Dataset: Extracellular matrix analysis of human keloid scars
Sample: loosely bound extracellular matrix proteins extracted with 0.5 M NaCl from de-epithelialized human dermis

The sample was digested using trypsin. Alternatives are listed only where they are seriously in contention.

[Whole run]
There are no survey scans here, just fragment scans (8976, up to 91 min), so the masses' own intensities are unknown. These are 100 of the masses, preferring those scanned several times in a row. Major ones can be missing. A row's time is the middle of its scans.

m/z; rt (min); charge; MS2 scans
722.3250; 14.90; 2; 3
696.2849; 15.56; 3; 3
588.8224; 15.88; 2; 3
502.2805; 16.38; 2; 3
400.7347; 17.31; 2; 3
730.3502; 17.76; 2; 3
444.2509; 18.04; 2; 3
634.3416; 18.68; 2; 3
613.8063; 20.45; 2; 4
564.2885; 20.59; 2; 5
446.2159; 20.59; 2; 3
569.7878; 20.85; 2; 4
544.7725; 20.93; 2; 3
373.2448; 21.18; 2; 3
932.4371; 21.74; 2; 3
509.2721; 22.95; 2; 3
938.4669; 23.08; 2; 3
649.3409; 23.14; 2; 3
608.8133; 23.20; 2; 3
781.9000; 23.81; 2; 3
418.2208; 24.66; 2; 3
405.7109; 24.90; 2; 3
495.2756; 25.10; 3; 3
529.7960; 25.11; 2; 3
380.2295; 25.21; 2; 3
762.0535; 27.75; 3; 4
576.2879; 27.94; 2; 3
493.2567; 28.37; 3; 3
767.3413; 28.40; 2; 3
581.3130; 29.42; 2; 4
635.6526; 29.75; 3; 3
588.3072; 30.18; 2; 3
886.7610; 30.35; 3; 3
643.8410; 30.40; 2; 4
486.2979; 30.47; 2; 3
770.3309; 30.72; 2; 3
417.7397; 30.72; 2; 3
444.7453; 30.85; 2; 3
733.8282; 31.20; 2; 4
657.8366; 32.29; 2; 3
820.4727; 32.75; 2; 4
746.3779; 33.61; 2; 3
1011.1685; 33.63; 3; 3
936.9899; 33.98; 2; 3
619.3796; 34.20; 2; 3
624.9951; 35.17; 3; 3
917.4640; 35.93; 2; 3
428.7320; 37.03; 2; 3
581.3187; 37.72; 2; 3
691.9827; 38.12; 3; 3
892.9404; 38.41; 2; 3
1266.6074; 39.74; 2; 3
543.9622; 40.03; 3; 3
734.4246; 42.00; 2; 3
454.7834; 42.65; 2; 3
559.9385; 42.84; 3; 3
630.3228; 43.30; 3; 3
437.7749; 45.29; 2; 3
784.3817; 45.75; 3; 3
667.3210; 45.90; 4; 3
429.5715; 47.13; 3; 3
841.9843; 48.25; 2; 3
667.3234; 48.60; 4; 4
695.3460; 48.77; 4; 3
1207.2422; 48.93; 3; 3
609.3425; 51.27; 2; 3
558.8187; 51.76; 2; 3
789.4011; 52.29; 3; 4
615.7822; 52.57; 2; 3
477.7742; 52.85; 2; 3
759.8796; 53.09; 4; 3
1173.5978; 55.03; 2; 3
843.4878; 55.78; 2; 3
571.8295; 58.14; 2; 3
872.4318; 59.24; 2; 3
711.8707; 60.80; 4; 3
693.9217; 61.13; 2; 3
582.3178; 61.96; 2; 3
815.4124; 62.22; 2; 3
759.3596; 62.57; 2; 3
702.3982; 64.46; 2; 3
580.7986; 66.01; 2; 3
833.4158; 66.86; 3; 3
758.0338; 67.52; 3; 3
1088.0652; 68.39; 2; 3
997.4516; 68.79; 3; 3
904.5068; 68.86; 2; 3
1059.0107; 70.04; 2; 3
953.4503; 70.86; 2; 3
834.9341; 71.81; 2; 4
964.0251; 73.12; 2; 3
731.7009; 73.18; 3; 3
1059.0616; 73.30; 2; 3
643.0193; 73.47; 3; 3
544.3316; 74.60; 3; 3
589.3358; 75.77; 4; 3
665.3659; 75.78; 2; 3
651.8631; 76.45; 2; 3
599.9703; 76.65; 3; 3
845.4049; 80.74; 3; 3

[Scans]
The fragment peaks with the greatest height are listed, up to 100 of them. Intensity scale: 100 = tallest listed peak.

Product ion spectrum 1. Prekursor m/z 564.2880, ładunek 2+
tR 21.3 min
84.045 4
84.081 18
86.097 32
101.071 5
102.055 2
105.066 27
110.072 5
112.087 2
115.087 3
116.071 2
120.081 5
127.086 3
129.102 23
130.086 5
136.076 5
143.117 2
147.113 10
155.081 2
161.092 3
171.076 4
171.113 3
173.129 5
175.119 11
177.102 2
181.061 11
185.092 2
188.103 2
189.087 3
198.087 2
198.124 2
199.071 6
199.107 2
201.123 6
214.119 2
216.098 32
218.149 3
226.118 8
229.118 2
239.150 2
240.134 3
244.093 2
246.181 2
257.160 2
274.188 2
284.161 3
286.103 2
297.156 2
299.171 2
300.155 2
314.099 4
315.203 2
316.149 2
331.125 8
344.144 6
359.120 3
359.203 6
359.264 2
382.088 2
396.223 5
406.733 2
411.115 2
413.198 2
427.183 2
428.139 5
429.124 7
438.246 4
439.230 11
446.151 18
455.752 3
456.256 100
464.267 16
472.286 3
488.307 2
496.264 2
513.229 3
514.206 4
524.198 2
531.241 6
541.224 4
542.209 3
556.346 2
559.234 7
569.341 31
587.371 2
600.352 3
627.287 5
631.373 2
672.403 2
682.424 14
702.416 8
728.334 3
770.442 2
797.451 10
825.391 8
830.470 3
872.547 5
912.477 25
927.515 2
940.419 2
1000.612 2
Top hit: SQDDIIPPSR 99%
Protein: Collagen alpha-1(XIV) chain (COL14A1, Q05707)
Assigned peaks: 84.045: Imm-Q-NH3 | 86.097: Imm-L/I | 101.071: Imm-Q | 112.087: Imm-R-NH3 | 175.119: y1 | 185.092: internal-PS | 188.103: a2 | 198.087: b2-H2O | 199.071: b2-NH3 | 201.123: internal-DI-CO | 216.098: b2 | 229.118: internal-DI | 244.093: internal-QD | 314.099: b3-NH3 | 331.125: b3 | 344.144: internal-DDI | 359.120: internal-QDD | 359.203: y3 | 428.139: b4-H2O | 429.124: b4-NH3 | 438.246: y4-H2O | 439.230: y4-NH3 | 446.151: b4 | 456.256: y4 | 531.241: a5 | 541.224: b5-H2O | 542.209: b5-NH3 | 559.234: b5 | 569.341: y5 | 682.424: y6 | 797.451: y7 | 912.477: y8

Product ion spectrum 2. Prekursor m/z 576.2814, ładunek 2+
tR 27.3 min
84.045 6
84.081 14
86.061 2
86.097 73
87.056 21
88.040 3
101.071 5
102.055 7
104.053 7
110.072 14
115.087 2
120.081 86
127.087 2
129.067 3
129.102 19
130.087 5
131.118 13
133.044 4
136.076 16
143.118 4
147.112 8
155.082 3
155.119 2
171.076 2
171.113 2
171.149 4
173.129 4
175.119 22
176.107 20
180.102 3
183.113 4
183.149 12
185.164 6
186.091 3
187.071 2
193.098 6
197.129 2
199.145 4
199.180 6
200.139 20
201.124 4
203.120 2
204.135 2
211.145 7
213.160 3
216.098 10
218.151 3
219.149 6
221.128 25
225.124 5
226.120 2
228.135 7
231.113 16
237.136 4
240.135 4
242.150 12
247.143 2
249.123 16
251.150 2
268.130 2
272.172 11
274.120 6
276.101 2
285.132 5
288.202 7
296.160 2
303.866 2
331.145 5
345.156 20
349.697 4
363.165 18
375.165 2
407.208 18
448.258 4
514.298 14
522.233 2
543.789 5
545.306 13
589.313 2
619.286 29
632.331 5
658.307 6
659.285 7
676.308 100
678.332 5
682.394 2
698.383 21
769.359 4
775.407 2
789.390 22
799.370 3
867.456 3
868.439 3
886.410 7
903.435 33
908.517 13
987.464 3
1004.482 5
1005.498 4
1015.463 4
Top hit: FTNIGPDTMR 99%
Protein: Fibronectin (FN1, P02751)
Assigned peaks: 86.097: Imm-L/I | 87.056: Imm-N | 88.040: Imm-D | 104.053: Imm-M | 120.081: Imm-F | 127.087: internal-GP-CO | 143.118: internal-IG-CO | 155.082: internal-GP | 171.113: internal-IG | 175.119: y1 | 200.139: internal-NI-CO | 216.098: internal-TN | 221.128: a2 | 228.135: internal-NI | 231.113: b2-H2O | 249.123: b2 | 345.156: b3-H2O | 363.165: b3 | 407.208: y3 | 522.233: y4 | 619.286: y5 | 659.285: y6-NH3 | 676.308: y6 | 789.390: y7 | 886.410: y8-NH3 | 903.435: y8 | 987.464: y9-NH3 | 1004.482: y9

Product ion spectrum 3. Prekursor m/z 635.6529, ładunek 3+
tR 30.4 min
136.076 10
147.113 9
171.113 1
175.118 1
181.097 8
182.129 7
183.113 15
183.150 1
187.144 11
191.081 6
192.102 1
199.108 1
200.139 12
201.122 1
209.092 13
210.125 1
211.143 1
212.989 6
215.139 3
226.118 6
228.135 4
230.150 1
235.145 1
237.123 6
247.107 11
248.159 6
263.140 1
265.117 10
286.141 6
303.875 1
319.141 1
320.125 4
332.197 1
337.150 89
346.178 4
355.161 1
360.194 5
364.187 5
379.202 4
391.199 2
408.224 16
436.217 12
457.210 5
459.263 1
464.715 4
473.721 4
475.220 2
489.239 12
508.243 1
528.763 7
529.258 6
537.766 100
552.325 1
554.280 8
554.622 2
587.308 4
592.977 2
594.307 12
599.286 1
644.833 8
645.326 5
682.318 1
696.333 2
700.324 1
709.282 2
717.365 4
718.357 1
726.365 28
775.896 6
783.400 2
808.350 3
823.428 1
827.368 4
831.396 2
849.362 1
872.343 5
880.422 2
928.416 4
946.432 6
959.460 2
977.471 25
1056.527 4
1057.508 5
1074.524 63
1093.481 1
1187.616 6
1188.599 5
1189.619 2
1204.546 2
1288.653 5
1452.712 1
Top hit: EPQVYTLPPSREEMTK 99%
Protein: Immunoglobulin heavy constant gamma 2 (IGHG2, P01859) (or a close relative)
Assigned peaks: 136.076: Imm-Y | 147.113: y1 | 181.097: y3-H2O 2+ | 183.150: internal-LP-CO | 187.144: internal-TL-CO | 199.108: a2 | 200.139: internal-QV-CO | 209.092: b2-H2O | 211.143: internal-LP | 215.139: internal-TL | 226.118: internal-PQ | 228.135: internal-QV | 230.150: y2-H2O | 235.145: internal-VY-CO | 237.123: internal-YT-CO | 247.107: internal-YT-H2O | 248.159: y2 | 263.140: internal-VY | 265.117: internal-YT | 319.141: y5 2+ | 337.150: b3-H2O | 346.178: internal-VYT-H2O | 355.161: b3 | 364.187: internal-VYT | 379.202: y3 | 391.199: internal-QVY | 436.217: b4-H2O | 489.239: y8 2+ | 508.243: y4 | 528.763: y9-H2O 2+ | 529.258: y9-NH3 2+ | 537.766: y9 2+ | 594.307: y10 2+ | 599.286: b5-H2O | 644.833: y11 2+ | 696.333: internal-PPSREE | 700.324: b6-H2O | 717.365: y12-H2O 2+ | 726.365: y12 2+ | 775.896: y13 2+ | 880.422: y7 | 959.460: y8-H2O | 977.471: y8 | 1056.527: y9-H2O | 1057.508: y9-NH3 | 1074.524: y9 | 1187.616: y10 | 1288.653: y11

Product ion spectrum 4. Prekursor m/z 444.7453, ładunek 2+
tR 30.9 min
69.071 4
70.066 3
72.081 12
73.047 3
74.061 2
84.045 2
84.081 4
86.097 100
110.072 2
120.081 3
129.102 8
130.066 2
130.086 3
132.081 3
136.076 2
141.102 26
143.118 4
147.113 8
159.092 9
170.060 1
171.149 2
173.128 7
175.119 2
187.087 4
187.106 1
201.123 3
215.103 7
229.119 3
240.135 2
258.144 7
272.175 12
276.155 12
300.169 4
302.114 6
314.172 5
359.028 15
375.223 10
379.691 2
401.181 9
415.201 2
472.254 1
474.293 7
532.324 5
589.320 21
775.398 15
Top hit: IWDVVEK 99%
Protein: Complement C3 (C3, P01024)
Assigned peaks: 72.081: Imm-V | 84.045: Imm-E-H2O | 84.081: Imm-K-NH3 | 86.097: Imm-L/I | 129.102: y1-H2O | 130.086: y1-NH3 | 147.113: y1 | 159.092: Imm-W | 187.106: internal-DV-CO | 201.123: internal-VE-CO | 215.103: internal-DV | 229.119: internal-VE | 258.144: y2-H2O | 272.175: a2 | 276.155: y2 | 300.169: b2 | 302.114: internal-WD | 314.172: internal-DVV | 375.223: y3 | 379.691: y6-NH3 2+ | 401.181: internal-WDV | 415.201: b3 | 474.293: y4 | 589.320: y5 | 775.398: y6

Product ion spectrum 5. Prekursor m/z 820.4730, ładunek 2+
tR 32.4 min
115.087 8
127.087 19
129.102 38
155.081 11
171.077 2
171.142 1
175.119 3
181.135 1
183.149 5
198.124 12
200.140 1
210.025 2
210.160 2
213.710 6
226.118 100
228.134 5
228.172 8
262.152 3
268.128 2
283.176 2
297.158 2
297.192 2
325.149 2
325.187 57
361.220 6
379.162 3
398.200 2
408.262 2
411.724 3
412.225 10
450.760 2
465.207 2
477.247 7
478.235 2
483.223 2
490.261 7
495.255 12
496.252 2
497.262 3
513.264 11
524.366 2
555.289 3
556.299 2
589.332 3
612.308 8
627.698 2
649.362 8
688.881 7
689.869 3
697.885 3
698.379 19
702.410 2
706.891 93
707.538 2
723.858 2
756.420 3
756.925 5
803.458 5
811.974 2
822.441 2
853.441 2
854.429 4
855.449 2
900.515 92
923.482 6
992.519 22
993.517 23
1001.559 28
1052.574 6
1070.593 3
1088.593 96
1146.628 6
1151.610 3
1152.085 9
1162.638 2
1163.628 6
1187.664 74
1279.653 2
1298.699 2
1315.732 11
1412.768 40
Top hit: KVPQVSTPTLVEVSR 99%
Protein: Albumin (ALB, P02768)
Assigned peaks: 175.119: y1 | 198.124: internal-PQ-CO | 200.140: internal-QV-CO | 210.160: b2-H2O | 226.118: internal-PQ | 228.134: internal-QV | 228.172: b2 | 262.152: y2 | 325.187: internal-VPQ | 361.220: y3 | 450.760: y8 2+ | 490.261: y4 | 513.264: internal-PQVST | 589.332: y5 | 649.362: y12-H2O 2+ | 697.885: y13-H2O 2+ | 698.379: y13-NH3 2+ | 702.410: y6 | 706.891: y13 2+ | 756.420: y14 2+ | 803.458: y7 | 900.515: y8 | 1001.559: y9 | 1070.593: y10-H2O | 1088.593: y10 | 1187.664: y11 | 1298.699: y12-NH3 | 1315.732: y12 | 1412.768: y13

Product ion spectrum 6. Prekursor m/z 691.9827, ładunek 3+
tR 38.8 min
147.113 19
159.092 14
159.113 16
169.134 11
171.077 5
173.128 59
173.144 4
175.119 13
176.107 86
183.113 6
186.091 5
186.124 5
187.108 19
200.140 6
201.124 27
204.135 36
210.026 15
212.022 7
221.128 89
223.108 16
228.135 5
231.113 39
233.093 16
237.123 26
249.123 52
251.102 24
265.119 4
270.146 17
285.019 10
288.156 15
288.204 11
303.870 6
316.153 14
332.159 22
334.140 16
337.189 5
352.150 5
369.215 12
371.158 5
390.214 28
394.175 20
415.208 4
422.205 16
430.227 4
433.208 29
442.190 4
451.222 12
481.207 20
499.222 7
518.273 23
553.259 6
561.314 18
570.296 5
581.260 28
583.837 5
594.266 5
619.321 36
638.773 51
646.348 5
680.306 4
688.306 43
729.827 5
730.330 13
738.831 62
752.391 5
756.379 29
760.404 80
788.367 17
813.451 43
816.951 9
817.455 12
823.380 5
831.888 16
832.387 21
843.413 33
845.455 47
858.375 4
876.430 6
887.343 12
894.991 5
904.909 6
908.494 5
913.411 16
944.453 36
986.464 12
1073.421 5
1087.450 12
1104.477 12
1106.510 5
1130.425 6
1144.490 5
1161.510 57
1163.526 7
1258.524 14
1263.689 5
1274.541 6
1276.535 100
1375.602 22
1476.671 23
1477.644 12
Top hit: FTYSVTVDGC[+57.0215]TSHTGAWGK 99%
Protein: Collagen alpha-1(I) chain (COL1A1, P02452)
Assigned peaks: 147.113: y1 | 159.092: Imm-W | 173.128: internal-VT-CO | 183.113: internal-VT-H2O | 186.124: y2-H2O | 187.108: y2-NH3 | 201.124: internal-VT | 204.135: y2 | 221.128: a2 | 223.108: internal-YS-CO | 231.113: b2-H2O | 233.093: internal-YS-H2O | 237.123: internal-TY-CO | 249.123: b2 | 251.102: internal-YS | 265.119: internal-TY | 270.146: internal-SVT-H2O | 288.156: internal-SVT | 316.153: internal-TVD | 334.140: internal-TYS-H2O | 352.150: internal-TYS | 390.214: y3 | 394.175: b3-H2O | 422.205: y8 2+ | 451.222: internal-TYSV | 481.207: b4-H2O | 499.222: b4 | 518.273: y5 | 581.260: y11 2+ | 619.321: y6 | 638.773: y12 2+ | 688.306: y13 2+ | 729.827: y14-H2O 2+ | 738.831: y14 2+ | 756.379: y7 | 788.367: y15 2+ | 831.888: y16 2+ | 832.387: y16 2+ iso1 | 843.413: y8 | 904.909: y17-NH3 2+ | 913.411: y17 2+ | 944.453: y9 | 1087.450: y10-NH3 | 1104.477: y10 | 1144.490: y11-NH3 | 1161.510: y11 | 1258.524: y12-H2O | 1276.535: y12 | 1375.602: y13 | 1476.671: y14

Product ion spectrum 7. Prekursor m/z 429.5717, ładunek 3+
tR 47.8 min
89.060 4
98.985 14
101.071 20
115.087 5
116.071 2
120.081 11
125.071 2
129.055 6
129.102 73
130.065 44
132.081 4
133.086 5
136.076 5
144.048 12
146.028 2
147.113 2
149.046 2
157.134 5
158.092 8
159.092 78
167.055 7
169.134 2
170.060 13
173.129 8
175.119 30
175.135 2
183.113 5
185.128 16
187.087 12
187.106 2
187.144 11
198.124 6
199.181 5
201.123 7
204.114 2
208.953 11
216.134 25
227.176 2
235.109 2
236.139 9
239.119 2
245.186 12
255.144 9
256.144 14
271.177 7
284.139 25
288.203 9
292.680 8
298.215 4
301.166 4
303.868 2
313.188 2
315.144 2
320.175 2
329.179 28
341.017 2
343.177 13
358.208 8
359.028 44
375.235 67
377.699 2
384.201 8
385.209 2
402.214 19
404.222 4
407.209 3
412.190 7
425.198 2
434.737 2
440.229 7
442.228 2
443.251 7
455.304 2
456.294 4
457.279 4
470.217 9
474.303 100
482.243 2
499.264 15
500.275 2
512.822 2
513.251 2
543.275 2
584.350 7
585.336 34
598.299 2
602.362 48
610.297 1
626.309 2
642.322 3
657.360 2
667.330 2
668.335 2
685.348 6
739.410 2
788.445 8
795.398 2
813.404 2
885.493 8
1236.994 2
Top hit: SKWPWQVSLR 98%
Protein: Tryptase beta-2 (TPSB2, P20231) (or a close relative)
Assigned peaks: 101.071: Imm-Q | 158.092: y1-NH3 | 159.092: Imm-W | 173.129: internal-SL-CO | 175.119: y1 | 183.113: internal-SL-H2O | 187.106: internal-VS | 198.124: b2-H2O | 201.123: internal-SL | 216.134: b2 | 256.144: internal-WP-CO | 271.177: y2-NH3 | 284.139: internal-WP | 288.203: y2 | 292.680: y5-H2O 2+ | 315.144: internal-WQ | 343.177: b5 2+ | 358.208: y3-NH3 | 375.235: y3 | 384.201: b3-H2O | 402.214: b3 | 407.209: b6 2+ | 434.737: y7-NH3 2+ | 443.251: y7 2+ | 456.294: y4-H2O | 457.279: y4-NH3 | 470.217: internal-WPW | 474.303: y4 | 482.243: b4-NH3 | 499.264: b4 | 584.350: y5-H2O | 585.336: y5-NH3 | 598.299: internal-PWQVS | 602.362: y5 | 667.330: b5-H2O | 685.348: b5 | 788.445: y6 | 795.398: b6-H2O | 813.404: b6 | 885.493: y7

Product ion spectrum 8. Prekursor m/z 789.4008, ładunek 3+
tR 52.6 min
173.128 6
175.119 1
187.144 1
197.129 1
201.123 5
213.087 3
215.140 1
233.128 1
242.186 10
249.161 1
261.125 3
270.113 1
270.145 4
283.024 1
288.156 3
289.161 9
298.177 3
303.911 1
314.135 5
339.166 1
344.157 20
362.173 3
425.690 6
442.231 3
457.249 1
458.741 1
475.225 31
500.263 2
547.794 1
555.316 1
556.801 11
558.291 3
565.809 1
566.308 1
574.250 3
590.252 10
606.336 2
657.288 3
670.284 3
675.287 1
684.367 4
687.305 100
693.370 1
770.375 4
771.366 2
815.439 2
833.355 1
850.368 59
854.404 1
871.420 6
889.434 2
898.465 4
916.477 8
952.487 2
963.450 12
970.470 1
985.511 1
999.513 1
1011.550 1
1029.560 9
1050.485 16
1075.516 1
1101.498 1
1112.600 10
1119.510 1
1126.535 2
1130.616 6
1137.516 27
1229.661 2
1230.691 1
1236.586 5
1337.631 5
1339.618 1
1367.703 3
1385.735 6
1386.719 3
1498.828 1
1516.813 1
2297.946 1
Top hit: LKPDTPYTITVSSLYPDGEGGR 99%
Protein: Collagen alpha-1(XII) chain (COL12A1, Q99715)
Assigned peaks: 173.128: internal-TV-CO | 175.119: y1 | 187.144: internal-TI-CO | 197.129: internal-TI-H2O | 201.123: internal-TV | 213.087: internal-PD | 215.140: internal-TI | 233.128: internal-PY-CO | 242.186: b2 | 261.125: internal-PY | 270.145: internal-TVS-H2O | 288.156: internal-TVS | 289.161: y3 | 314.135: internal-PDT | 344.157: y7 2+ | 362.173: internal-TPY | 425.690: y8 2+ | 442.231: internal-KPDT | 458.741: b8 2+ | 475.225: y5 | 555.316: b5 | 556.801: b10-H2O 2+ | 565.809: b10 2+ | 566.308: b10 2+ iso1 | 574.250: internal-PDTPY | 590.252: y6 | 606.336: b11-H2O 2+ | 670.284: y7-NH3 | 687.305: y7 | 693.370: b13-H2O 2+ | 850.368: y8 | 898.465: b8-H2O | 916.477: b8 | 963.450: y9 | 1011.550: b9-H2O | 1029.560: b9 | 1050.485: y10 | 1112.600: b10-H2O | 1119.510: y11-H2O | 1130.616: b10 | 1137.516: y11 | 1236.586: y12 | 1337.631: y13 | 1385.735: b13-H2O | 1386.719: b13-NH3 | 1498.828: b14-H2O | 1516.813: b14

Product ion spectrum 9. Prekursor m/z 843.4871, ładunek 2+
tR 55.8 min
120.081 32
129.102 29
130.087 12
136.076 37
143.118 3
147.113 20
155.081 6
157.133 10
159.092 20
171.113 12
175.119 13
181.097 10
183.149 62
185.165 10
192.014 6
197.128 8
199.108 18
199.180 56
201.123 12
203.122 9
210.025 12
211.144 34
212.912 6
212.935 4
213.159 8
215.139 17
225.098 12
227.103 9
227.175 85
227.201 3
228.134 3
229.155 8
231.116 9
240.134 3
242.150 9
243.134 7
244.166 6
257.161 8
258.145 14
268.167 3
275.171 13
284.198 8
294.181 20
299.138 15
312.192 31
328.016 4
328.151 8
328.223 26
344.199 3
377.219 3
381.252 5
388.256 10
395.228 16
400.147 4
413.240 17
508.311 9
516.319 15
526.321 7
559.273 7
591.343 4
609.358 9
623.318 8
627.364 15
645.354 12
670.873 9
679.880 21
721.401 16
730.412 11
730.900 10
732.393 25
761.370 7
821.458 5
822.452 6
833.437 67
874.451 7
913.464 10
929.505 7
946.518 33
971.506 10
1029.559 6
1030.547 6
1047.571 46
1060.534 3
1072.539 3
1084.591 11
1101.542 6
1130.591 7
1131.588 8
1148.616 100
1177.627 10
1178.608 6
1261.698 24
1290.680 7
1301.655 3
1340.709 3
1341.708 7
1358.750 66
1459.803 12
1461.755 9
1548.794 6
Top hit: LLTPITTLTSEQIQK 99%
Protein: Collagen alpha-3(VI) chain (COL6A3, P12111)
Assigned peaks: 129.102: y1-H2O | 130.087: y1-NH3 | 147.113: y1 | 171.113: internal-TP-CO | 181.097: internal-TP-H2O | 183.149: internal-PI-CO | 197.128: internal-LT-H2O | 199.108: internal-TP | 199.180: a2 | 211.144: internal-PI | 215.139: internal-LT | 227.175: b2 | 242.150: internal-QI | 257.161: y2-H2O | 258.145: y2-NH3 | 275.171: y2 | 294.181: internal-LTP-H2O | 312.192: internal-LTP | 328.223: b3 | 388.256: y3 | 413.240: internal-TPIT | 516.319: y4 | 526.321: internal-PITTL | 645.354: y5 | 670.873: y12-H2O 2+ | 679.880: y12 2+ | 721.401: y13-H2O 2+ | 732.393: y6 | 833.437: y7 | 946.518: y8 | 1029.559: y9-H2O | 1030.547: y9-NH3 | 1047.571: y9 | 1131.588: y10-NH3 | 1148.616: y10 | 1261.698: y11 | 1358.750: y12 | 1459.803: y13

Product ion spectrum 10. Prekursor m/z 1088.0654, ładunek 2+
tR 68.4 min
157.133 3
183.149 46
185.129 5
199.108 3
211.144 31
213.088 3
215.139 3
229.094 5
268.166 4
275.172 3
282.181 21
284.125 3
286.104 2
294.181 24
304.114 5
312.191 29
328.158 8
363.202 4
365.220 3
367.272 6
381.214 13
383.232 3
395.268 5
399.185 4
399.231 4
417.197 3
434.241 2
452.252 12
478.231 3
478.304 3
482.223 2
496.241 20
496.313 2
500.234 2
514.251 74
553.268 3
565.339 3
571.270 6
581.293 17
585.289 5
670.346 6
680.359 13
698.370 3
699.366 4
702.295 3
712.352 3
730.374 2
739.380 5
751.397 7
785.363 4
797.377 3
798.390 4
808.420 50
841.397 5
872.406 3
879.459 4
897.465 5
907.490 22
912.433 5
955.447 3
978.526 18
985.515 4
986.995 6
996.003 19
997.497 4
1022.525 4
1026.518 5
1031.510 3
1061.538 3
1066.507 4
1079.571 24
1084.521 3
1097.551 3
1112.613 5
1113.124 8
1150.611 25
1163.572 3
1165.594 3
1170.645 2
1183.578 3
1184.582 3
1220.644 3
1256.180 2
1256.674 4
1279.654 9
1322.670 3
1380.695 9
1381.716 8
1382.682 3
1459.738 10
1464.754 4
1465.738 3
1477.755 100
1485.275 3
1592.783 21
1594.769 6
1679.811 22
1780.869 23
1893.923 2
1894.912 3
Top hit: LAPITSDPTEATAVGAVEASFK 99%
Protein: Pyruvate kinase PKM (PKM, P14618)
Assigned peaks: 157.133: a2 | 183.149: internal-PI-CO | 185.129: b2 | 199.108: internal-PT | 211.144: internal-PI | 213.088: internal-DP | 215.139: internal-IT | 282.181: b3 | 286.104: internal-TSD-H2O | 294.181: y2 | 304.114: internal-TSD | 312.191: internal-PIT | 363.202: y3-H2O | 367.272: a4 | 381.214: y3 | 383.232: internal-APIT | 395.268: b4 | 399.185: internal-PTEA | 417.197: internal-ITSD | 434.241: y4-H2O | 452.252: y4 | 478.304: b5-H2O | 496.313: b5 | 500.234: internal-PTEAT | 514.251: internal-PITSD | 565.339: b6-H2O | 571.270: internal-PTEATA | 581.293: y5 | 680.359: y6 | 698.370: b7 | 730.374: y15-H2O 2+ | 739.380: y15 2+ | 751.397: y7 | 808.420: y8 | 907.490: y9 | 978.526: y10 | 986.995: y20-H2O 2+ | 996.003: y20 2+ | 1022.525: y21-H2O 2+ | 1079.571: y11 | 1150.611: y12 | 1279.654: y13 | 1380.695: y14 | 1459.738: y15-H2O | 1477.755: y15 | 1592.783: y16 | 1679.811: y17 | 1780.869: y18

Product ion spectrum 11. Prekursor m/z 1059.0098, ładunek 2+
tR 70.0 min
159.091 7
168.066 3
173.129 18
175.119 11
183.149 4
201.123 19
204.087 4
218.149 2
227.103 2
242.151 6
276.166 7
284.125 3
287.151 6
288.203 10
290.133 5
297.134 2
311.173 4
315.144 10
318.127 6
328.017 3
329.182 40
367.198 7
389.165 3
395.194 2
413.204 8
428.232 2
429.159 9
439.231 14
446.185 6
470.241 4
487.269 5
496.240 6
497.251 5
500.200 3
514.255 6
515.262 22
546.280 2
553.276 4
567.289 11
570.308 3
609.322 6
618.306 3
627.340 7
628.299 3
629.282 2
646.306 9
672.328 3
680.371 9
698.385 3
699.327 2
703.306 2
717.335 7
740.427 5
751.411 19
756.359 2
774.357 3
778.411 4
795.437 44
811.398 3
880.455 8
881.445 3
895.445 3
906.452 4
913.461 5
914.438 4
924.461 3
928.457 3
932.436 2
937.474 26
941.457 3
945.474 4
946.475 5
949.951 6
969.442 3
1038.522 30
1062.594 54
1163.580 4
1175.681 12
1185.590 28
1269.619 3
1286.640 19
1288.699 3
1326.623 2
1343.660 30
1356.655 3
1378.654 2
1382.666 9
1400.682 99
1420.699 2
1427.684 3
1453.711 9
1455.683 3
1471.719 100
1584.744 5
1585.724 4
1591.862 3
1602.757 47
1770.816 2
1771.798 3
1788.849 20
Top hit: SLQWMAGGTFTGEALQYTR 99%
Protein: Collagen alpha-1(VI) chain (COL6A1, P12109)
Assigned peaks: 159.091: Imm-W | 173.129: a2 | 175.119: y1 | 201.123: b2 | 242.151: internal-LQ | 276.166: y2 | 287.151: internal-QW-CO | 290.133: internal-WM-CO | 311.173: b3-H2O | 315.144: internal-QW | 318.127: internal-WM | 329.182: b3 | 389.165: internal-WMA | 428.232: internal-LQW | 439.231: y3 | 446.185: internal-QWM | 487.269: a4 | 497.251: b4-H2O | 515.262: b4 | 567.289: y4 | 618.306: a5 | 646.306: b5 | 672.328: y12 2+ | 680.371: y5 | 699.327: b6-H2O | 717.335: b6 | 751.411: y6 | 774.357: b7 | 880.455: y7 | 932.436: b9 | 937.474: y8 | 949.951: y17-H2O 2+ | 1038.522: y9 | 1185.590: y10 | 1269.619: y11-NH3 | 1286.640: y11 | 1326.623: y12-NH3 | 1343.660: y12 | 1382.666: y13-H2O | 1400.682: y13 | 1453.711: y14-H2O | 1471.719: y14 | 1584.744: y15-H2O | 1585.724: y15-NH3 | 1602.757: y15 | 1770.816: y16-H2O | 1771.798: y16-NH3 | 1788.849: y16

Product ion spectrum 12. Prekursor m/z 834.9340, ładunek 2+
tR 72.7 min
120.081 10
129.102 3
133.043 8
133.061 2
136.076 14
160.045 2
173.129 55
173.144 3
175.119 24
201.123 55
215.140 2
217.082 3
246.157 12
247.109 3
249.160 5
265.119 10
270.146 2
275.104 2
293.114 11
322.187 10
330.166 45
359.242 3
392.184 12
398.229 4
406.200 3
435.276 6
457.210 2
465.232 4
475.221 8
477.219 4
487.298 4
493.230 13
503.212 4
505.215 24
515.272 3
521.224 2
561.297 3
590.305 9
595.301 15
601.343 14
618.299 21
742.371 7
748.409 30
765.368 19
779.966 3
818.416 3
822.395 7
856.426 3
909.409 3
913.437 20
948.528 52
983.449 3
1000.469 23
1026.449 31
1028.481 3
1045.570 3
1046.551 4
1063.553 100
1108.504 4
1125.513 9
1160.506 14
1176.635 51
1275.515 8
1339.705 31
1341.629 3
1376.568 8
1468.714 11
Top hit: SLEYLDLSFNQIAR 99%
Protein: Lumican (LUM, P51884)
Assigned peaks: 120.081: Imm-F | 136.076: Imm-Y | 173.129: a2 | 175.119: y1 | 201.123: b2 | 246.157: y2 | 265.119: internal-EY-CO | 275.104: internal-EY-H2O | 293.114: internal-EY | 330.166: b3 | 359.242: y3 | 392.184: internal-YLD | 406.200: internal-LEY | 465.232: a4 | 475.221: b4-H2O | 487.298: y4 | 493.230: b4 | 521.224: internal-EYLD | 601.343: y5 | 748.409: y6 | 818.416: y7-NH3 | 948.528: y8 | 1063.553: y9 | 1176.635: y10 | 1339.705: y11

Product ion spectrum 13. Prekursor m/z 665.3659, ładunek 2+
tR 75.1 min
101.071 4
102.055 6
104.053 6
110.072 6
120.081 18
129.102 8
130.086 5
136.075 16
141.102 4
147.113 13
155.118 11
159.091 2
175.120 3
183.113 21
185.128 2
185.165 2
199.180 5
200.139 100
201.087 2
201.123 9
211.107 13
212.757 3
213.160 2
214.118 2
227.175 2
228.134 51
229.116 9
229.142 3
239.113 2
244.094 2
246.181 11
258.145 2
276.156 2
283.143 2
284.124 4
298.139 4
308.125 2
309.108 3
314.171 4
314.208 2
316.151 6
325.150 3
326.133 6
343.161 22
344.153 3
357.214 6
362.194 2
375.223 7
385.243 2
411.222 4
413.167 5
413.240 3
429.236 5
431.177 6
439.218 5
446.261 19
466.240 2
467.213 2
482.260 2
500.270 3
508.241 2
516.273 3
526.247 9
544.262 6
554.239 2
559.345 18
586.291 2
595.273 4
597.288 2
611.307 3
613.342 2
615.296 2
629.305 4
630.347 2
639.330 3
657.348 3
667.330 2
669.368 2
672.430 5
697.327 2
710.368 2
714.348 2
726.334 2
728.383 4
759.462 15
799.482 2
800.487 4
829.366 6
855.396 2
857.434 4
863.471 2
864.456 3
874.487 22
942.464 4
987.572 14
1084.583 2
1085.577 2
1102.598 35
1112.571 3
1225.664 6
Top hit: NLDLDSIIAEVK 99%
Protein: Keratin, type II cytoskeletal 2 epidermal (KRT2, P35908) (or a close relative)
Assigned peaks: 102.055: Imm-E | 129.102: y1-H2O | 130.086: y1-NH3 | 147.113: y1 | 183.113: internal-SI-H2O | 185.128: internal-IA | 199.180: internal-II-CO | 200.139: a2 | 201.087: internal-AE | 201.123: internal-SI | 211.107: b2-NH3 | 227.175: internal-II | 228.134: b2 | 229.116: internal-LD | 246.181: y2 | 298.139: internal-LDS-H2O | 314.171: internal-IAE | 314.208: internal-SII | 316.151: internal-LDS | 325.150: b3-H2O | 326.133: b3-NH3 | 343.161: b3 | 357.214: y3-H2O | 375.223: y3 | 385.243: internal-SIIA | 413.240: internal-IAEV | 429.236: y4-NH3 | 431.177: internal-DLDS | 439.218: b4-NH3 | 446.261: y4 | 554.239: b5-NH3 | 559.345: y5 | 672.430: y6 | 759.462: y7 | 874.487: y8 | 987.572: y9 | 1084.583: y10-H2O | 1085.577: y10-NH3 | 1102.598: y10

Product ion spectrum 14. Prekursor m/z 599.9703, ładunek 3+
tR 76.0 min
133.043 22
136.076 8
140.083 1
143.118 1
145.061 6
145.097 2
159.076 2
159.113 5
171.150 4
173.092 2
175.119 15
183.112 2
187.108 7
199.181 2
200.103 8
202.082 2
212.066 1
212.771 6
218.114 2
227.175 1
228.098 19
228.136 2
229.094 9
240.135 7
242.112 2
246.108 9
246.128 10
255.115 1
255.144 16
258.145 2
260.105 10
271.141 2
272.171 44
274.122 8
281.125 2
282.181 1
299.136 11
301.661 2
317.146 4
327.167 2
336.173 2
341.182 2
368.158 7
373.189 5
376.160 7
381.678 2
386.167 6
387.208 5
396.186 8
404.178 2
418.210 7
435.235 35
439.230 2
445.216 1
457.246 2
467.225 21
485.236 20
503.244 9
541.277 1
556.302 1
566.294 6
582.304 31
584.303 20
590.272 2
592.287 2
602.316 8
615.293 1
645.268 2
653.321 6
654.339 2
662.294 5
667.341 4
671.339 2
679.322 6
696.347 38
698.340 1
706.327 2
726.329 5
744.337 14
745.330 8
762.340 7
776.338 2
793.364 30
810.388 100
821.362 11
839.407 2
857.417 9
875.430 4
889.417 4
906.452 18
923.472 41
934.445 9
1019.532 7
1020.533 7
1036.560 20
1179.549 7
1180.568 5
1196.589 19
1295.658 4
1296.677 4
Top hit: SGTASVVC[+57.0215]LLNNFYPR 99%
Protein: Immunoglobulin kappa light chain (P0DOX7) (or a close relative)
Assigned peaks: 133.043: Imm-C(cam) | 136.076: Imm-Y | 145.061: b2 | 145.097: internal-TA-CO | 159.076: internal-GT | 159.113: internal-SV-CO | 173.092: internal-TA | 175.119: y1 | 187.108: internal-SV | 199.181: internal-LL-CO | 218.114: a3 | 227.175: internal-LL | 228.098: b3-H2O | 228.136: internal-LN | 229.094: internal-NN | 240.135: internal-ASV-H2O | 246.108: b3 | 246.128: internal-C[+57.0215]L-CO | 255.144: y2-NH3 | 258.145: internal-ASV | 260.105: internal-VC[+57.0215] | 272.171: y2 | 274.122: internal-C[+57.0215]L | 299.136: b4-H2O | 317.146: b4 | 373.189: internal-VC[+57.0215]L | 376.160: internal-NNF | 386.167: b5-H2O | 387.208: internal-C[+57.0215]LL | 404.178: b5 | 418.210: y3-NH3 | 435.235: y3 | 485.236: b6-H2O | 503.244: b6 | 582.304: y4 | 584.303: b7-H2O | 602.316: b7 | 679.322: y5-NH3 | 696.347: y5 | 744.337: b8-H2O | 762.340: b8 | 793.364: y6-NH3 | 810.388: y6 | 857.417: b9-H2O | 875.430: b9 | 906.452: y7-NH3 | 923.472: y7 | 1019.532: y8-NH3 | 1020.533: y8-NH3 iso1 | 1036.560: y8 | 1196.589: y9 | 1295.658: y10

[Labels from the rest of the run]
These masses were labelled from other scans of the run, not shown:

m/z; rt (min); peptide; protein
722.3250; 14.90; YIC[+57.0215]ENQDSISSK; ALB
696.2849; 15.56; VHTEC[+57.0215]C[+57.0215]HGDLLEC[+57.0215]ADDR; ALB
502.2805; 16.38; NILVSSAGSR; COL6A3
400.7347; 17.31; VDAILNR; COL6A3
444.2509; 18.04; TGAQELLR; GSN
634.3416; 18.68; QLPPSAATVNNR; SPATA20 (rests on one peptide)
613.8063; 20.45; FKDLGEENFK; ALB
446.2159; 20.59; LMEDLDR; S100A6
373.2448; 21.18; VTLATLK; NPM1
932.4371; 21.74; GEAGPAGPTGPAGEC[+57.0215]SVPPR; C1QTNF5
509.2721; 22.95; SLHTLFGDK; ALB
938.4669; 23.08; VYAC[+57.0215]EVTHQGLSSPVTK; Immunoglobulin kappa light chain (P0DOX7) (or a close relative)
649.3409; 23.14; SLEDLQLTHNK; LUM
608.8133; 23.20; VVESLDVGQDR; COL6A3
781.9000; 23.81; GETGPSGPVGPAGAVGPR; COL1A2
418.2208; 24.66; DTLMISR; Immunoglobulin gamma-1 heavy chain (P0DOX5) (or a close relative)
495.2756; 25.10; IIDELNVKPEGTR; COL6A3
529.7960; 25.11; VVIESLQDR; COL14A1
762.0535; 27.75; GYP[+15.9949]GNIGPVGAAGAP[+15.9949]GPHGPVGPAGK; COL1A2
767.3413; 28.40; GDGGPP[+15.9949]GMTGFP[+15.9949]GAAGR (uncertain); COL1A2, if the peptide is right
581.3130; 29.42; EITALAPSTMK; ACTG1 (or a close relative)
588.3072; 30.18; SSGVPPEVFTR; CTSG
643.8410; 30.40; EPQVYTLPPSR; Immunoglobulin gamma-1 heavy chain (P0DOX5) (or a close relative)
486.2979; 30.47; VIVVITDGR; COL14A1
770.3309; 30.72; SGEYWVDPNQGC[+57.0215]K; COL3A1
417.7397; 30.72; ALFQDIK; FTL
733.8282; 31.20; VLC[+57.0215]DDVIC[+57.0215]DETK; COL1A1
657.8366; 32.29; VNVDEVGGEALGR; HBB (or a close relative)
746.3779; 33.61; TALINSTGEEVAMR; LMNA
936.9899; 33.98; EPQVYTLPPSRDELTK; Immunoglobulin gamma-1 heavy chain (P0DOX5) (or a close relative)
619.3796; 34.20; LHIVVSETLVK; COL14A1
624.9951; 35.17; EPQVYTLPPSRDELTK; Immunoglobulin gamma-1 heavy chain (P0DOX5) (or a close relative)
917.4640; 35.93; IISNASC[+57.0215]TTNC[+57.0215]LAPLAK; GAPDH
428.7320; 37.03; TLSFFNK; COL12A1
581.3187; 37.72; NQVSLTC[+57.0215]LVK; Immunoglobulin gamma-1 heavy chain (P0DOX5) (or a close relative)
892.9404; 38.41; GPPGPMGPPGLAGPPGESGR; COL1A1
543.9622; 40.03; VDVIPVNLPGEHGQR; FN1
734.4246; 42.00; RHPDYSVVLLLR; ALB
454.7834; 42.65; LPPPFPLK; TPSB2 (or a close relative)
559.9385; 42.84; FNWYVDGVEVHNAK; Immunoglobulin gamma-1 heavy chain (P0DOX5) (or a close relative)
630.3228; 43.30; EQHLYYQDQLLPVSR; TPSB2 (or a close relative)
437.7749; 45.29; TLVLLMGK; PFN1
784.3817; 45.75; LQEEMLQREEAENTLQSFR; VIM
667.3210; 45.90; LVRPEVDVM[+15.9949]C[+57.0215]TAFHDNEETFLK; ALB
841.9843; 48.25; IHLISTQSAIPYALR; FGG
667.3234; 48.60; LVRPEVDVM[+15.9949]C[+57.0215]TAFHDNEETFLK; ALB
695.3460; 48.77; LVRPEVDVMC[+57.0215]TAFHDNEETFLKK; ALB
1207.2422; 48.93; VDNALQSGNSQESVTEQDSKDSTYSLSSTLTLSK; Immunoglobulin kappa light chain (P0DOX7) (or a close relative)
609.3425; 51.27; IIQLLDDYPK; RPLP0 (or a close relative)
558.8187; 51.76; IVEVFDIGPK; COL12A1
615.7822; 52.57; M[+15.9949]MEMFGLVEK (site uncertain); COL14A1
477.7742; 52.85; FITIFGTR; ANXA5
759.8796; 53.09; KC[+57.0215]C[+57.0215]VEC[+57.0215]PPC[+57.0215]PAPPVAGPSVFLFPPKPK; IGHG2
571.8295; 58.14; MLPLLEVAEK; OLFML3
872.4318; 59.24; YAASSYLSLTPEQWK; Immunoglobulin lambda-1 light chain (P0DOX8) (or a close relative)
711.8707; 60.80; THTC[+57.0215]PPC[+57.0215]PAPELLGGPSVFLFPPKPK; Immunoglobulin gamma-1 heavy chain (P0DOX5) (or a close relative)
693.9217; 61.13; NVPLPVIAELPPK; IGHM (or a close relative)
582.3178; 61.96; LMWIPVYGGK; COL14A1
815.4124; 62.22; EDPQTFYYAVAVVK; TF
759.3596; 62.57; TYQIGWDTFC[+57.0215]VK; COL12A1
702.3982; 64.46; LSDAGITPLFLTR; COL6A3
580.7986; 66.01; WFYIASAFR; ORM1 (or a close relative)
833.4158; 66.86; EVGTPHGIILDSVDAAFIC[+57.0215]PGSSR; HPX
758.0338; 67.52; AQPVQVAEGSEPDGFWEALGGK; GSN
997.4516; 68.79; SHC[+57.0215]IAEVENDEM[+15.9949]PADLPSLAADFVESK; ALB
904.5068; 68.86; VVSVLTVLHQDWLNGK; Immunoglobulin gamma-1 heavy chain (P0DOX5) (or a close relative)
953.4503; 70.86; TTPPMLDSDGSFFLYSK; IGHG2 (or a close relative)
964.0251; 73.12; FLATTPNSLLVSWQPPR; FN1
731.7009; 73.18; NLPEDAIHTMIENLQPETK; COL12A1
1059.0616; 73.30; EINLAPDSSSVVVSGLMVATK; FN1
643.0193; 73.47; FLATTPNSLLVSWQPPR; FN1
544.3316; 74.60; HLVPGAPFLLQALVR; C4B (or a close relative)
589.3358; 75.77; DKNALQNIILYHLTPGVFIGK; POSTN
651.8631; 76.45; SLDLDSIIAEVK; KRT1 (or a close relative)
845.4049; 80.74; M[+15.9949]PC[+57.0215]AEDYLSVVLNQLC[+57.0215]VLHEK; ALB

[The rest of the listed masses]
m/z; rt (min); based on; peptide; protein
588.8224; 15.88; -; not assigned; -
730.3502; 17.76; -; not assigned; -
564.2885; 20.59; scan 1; SQDDIIPPSR; COL14A1
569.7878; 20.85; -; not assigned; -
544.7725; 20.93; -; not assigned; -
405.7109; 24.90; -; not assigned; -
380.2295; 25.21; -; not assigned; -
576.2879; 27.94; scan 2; FTNIGPDTMR; FN1
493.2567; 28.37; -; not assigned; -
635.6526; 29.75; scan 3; EPQVYTLPPSREEMTK; IGHG2 (or a close relative)
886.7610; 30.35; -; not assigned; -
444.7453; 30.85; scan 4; IWDVVEK; C3
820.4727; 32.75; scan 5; KVPQVSTPTLVEVSR; ALB
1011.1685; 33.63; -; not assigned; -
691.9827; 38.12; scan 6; FTYSVTVDGC[+57.0215]TSHTGAWGK; COL1A1
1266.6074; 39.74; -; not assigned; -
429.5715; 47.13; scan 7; SKWPWQVSLR; TPSB2 (or a close relative)
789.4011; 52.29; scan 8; LKPDTPYTITVSSLYPDGEGGR; COL12A1
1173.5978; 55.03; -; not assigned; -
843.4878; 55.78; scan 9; LLTPITTLTSEQIQK; COL6A3
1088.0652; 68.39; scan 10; LAPITSDPTEATAVGAVEASFK; PKM
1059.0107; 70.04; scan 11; SLQWMAGGTFTGEALQYTR; COL6A1
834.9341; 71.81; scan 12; SLEYLDLSFNQIAR; LUM
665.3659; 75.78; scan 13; NLDLDSIIAEVK; KRT2 (or a close relative)
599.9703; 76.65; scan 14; SGTASVVC[+57.0215]LLNNFYPR; Immunoglobulin kappa light chain (P0DOX7) (or a close relative)

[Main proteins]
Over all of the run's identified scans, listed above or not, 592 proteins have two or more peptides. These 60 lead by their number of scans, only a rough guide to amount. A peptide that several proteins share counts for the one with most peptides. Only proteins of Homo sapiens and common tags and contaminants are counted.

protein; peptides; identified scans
Albumin (ALB, P02768); 65; 553
Collagen alpha-3(VI) chain (COL6A3, P12111); 115; 255
Collagen alpha-1(XII) chain (COL12A1, Q99715); 112; 234
Collagen alpha-1(XIV) chain (COL14A1, Q05707); 61; 211
Collagen alpha-1(I) chain (COL1A1, P02452); 47; 151
Myosin-9 (MYH9, P35579); 78; 113
Fibronectin (FN1, P02751); 55; 109
Collagen alpha-1(III) chain (COL3A1, P02461); 49; 105
Immunoglobulin gamma-1 heavy chain (P0DOX5) (or a close relative); 18; 105
Hemoglobin subunit beta (HBB, P68871); 13; 97
Serotransferrin (TF, P02787); 47; 90
Periostin (POSTN, Q15063); 31; 90
Complement C3 (C3, P01024); 60; 86
Collagen alpha-2(I) chain (COL1A2, P08123); 43; 85
Filamin-A (FLNA, P21333); 59; 77
Apolipoprotein B-100 (APOB, P04114); 67; 76
Vimentin (VIM, P08670); 23; 74
Collagen alpha-1(VI) chain (COL6A1, P12109); 28; 67
Fibrillin-1 (FBN1, P35555); 44; 66
Immunoglobulin kappa light chain (P0DOX7) (or a close relative); 9; 65
Actin, cytoplasmic 2 (ACTG1, P63261) (or a close relative); 20; 61
Basement membrane-specific heparan sulfate proteoglycan core protein (HSPG2, P98160); 45; 58
Alpha-actinin-1 (ACTN1, P12814); 41; 58
Annexin A2 (ANXA2, P07355); 24; 58
Keratin, type II cytoskeletal 1 (KRT1, P04264); 33; 55
Prelamin-A/C (LMNA, P02545); 29; 54
Lumican (LUM, P51884); 12; 54
Annexin A6 (ANXA6, P08133); 37; 53
Immunoglobulin heavy constant gamma 2 (IGHG2, P01859); 11; 51
Haptoglobin (HP, P00738); 19; 49
Clathrin heavy chain 1 (CLTC, Q00610); 35; 48
Collagen alpha-2(VI) chain (COL6A2, P12110); 24; 48
Annexin A5 (ANXA5, P08758); 22; 48
Hemoglobin subunit alpha (HBA1, P69905); 9; 48
Alpha-2-macroglobulin (A2M, P01023); 35; 45
Tenascin (TNC, P24821); 33; 45
Pyruvate kinase PKM (PKM, P14618); 26; 45
Transforming growth factor-beta-induced protein ig-h3 (TGFBI, Q15582); 20; 42
Plectin (PLEC, Q15149); 37; 40
Complement C4-B (C4B, P0C0L5); 32; 40
Tryptase beta-2 (TPSB2, P20231) (or a close relative); 10; 40
Complement factor H (CFH, P08603); 29; 37
Protein disulfide-isomerase A3 (PDIA3, P30101); 23; 36
Keratin, type I cytoskeletal 9 (KRT9, P35527); 20; 34
Spectrin alpha chain, non-erythrocytic 1 (SPTAN1, Q13813); 29; 33
Protein disulfide-isomerase (P4HB, P07237); 19; 33
Endoplasmic reticulum chaperone BiP (HSPA5, P11021); 19; 33
Glyceraldehyde-3-phosphate dehydrogenase (GAPDH, P04406); 13; 33
Keratin, type I cytoskeletal 10 (KRT10, P13645); 24; 32
Immunoglobulin heavy constant mu (IGHM, P01871); 15; 32
Myosin-10 (MYH10, P35580); 27; 31
Alpha-actinin-4 (ACTN4, O43707); 24; 31
Gelsolin (GSN, P06396); 17; 31
Talin-1 (TLN1, Q9Y490); 26; 30
Fibrinogen beta chain (FGB, P02675); 19; 29
Pigment epithelium-derived factor (SERPINF1, P36955); 17; 29
Elongation factor 2 (EEF2, P13639); 23; 28
Triosephosphate isomerase (TPI1, P60174); 15; 28
Filamin-C (FLNC, Q14315); 23; 27
Alpha-1-antitrypsin (SERPINA1, P01009); 18; 27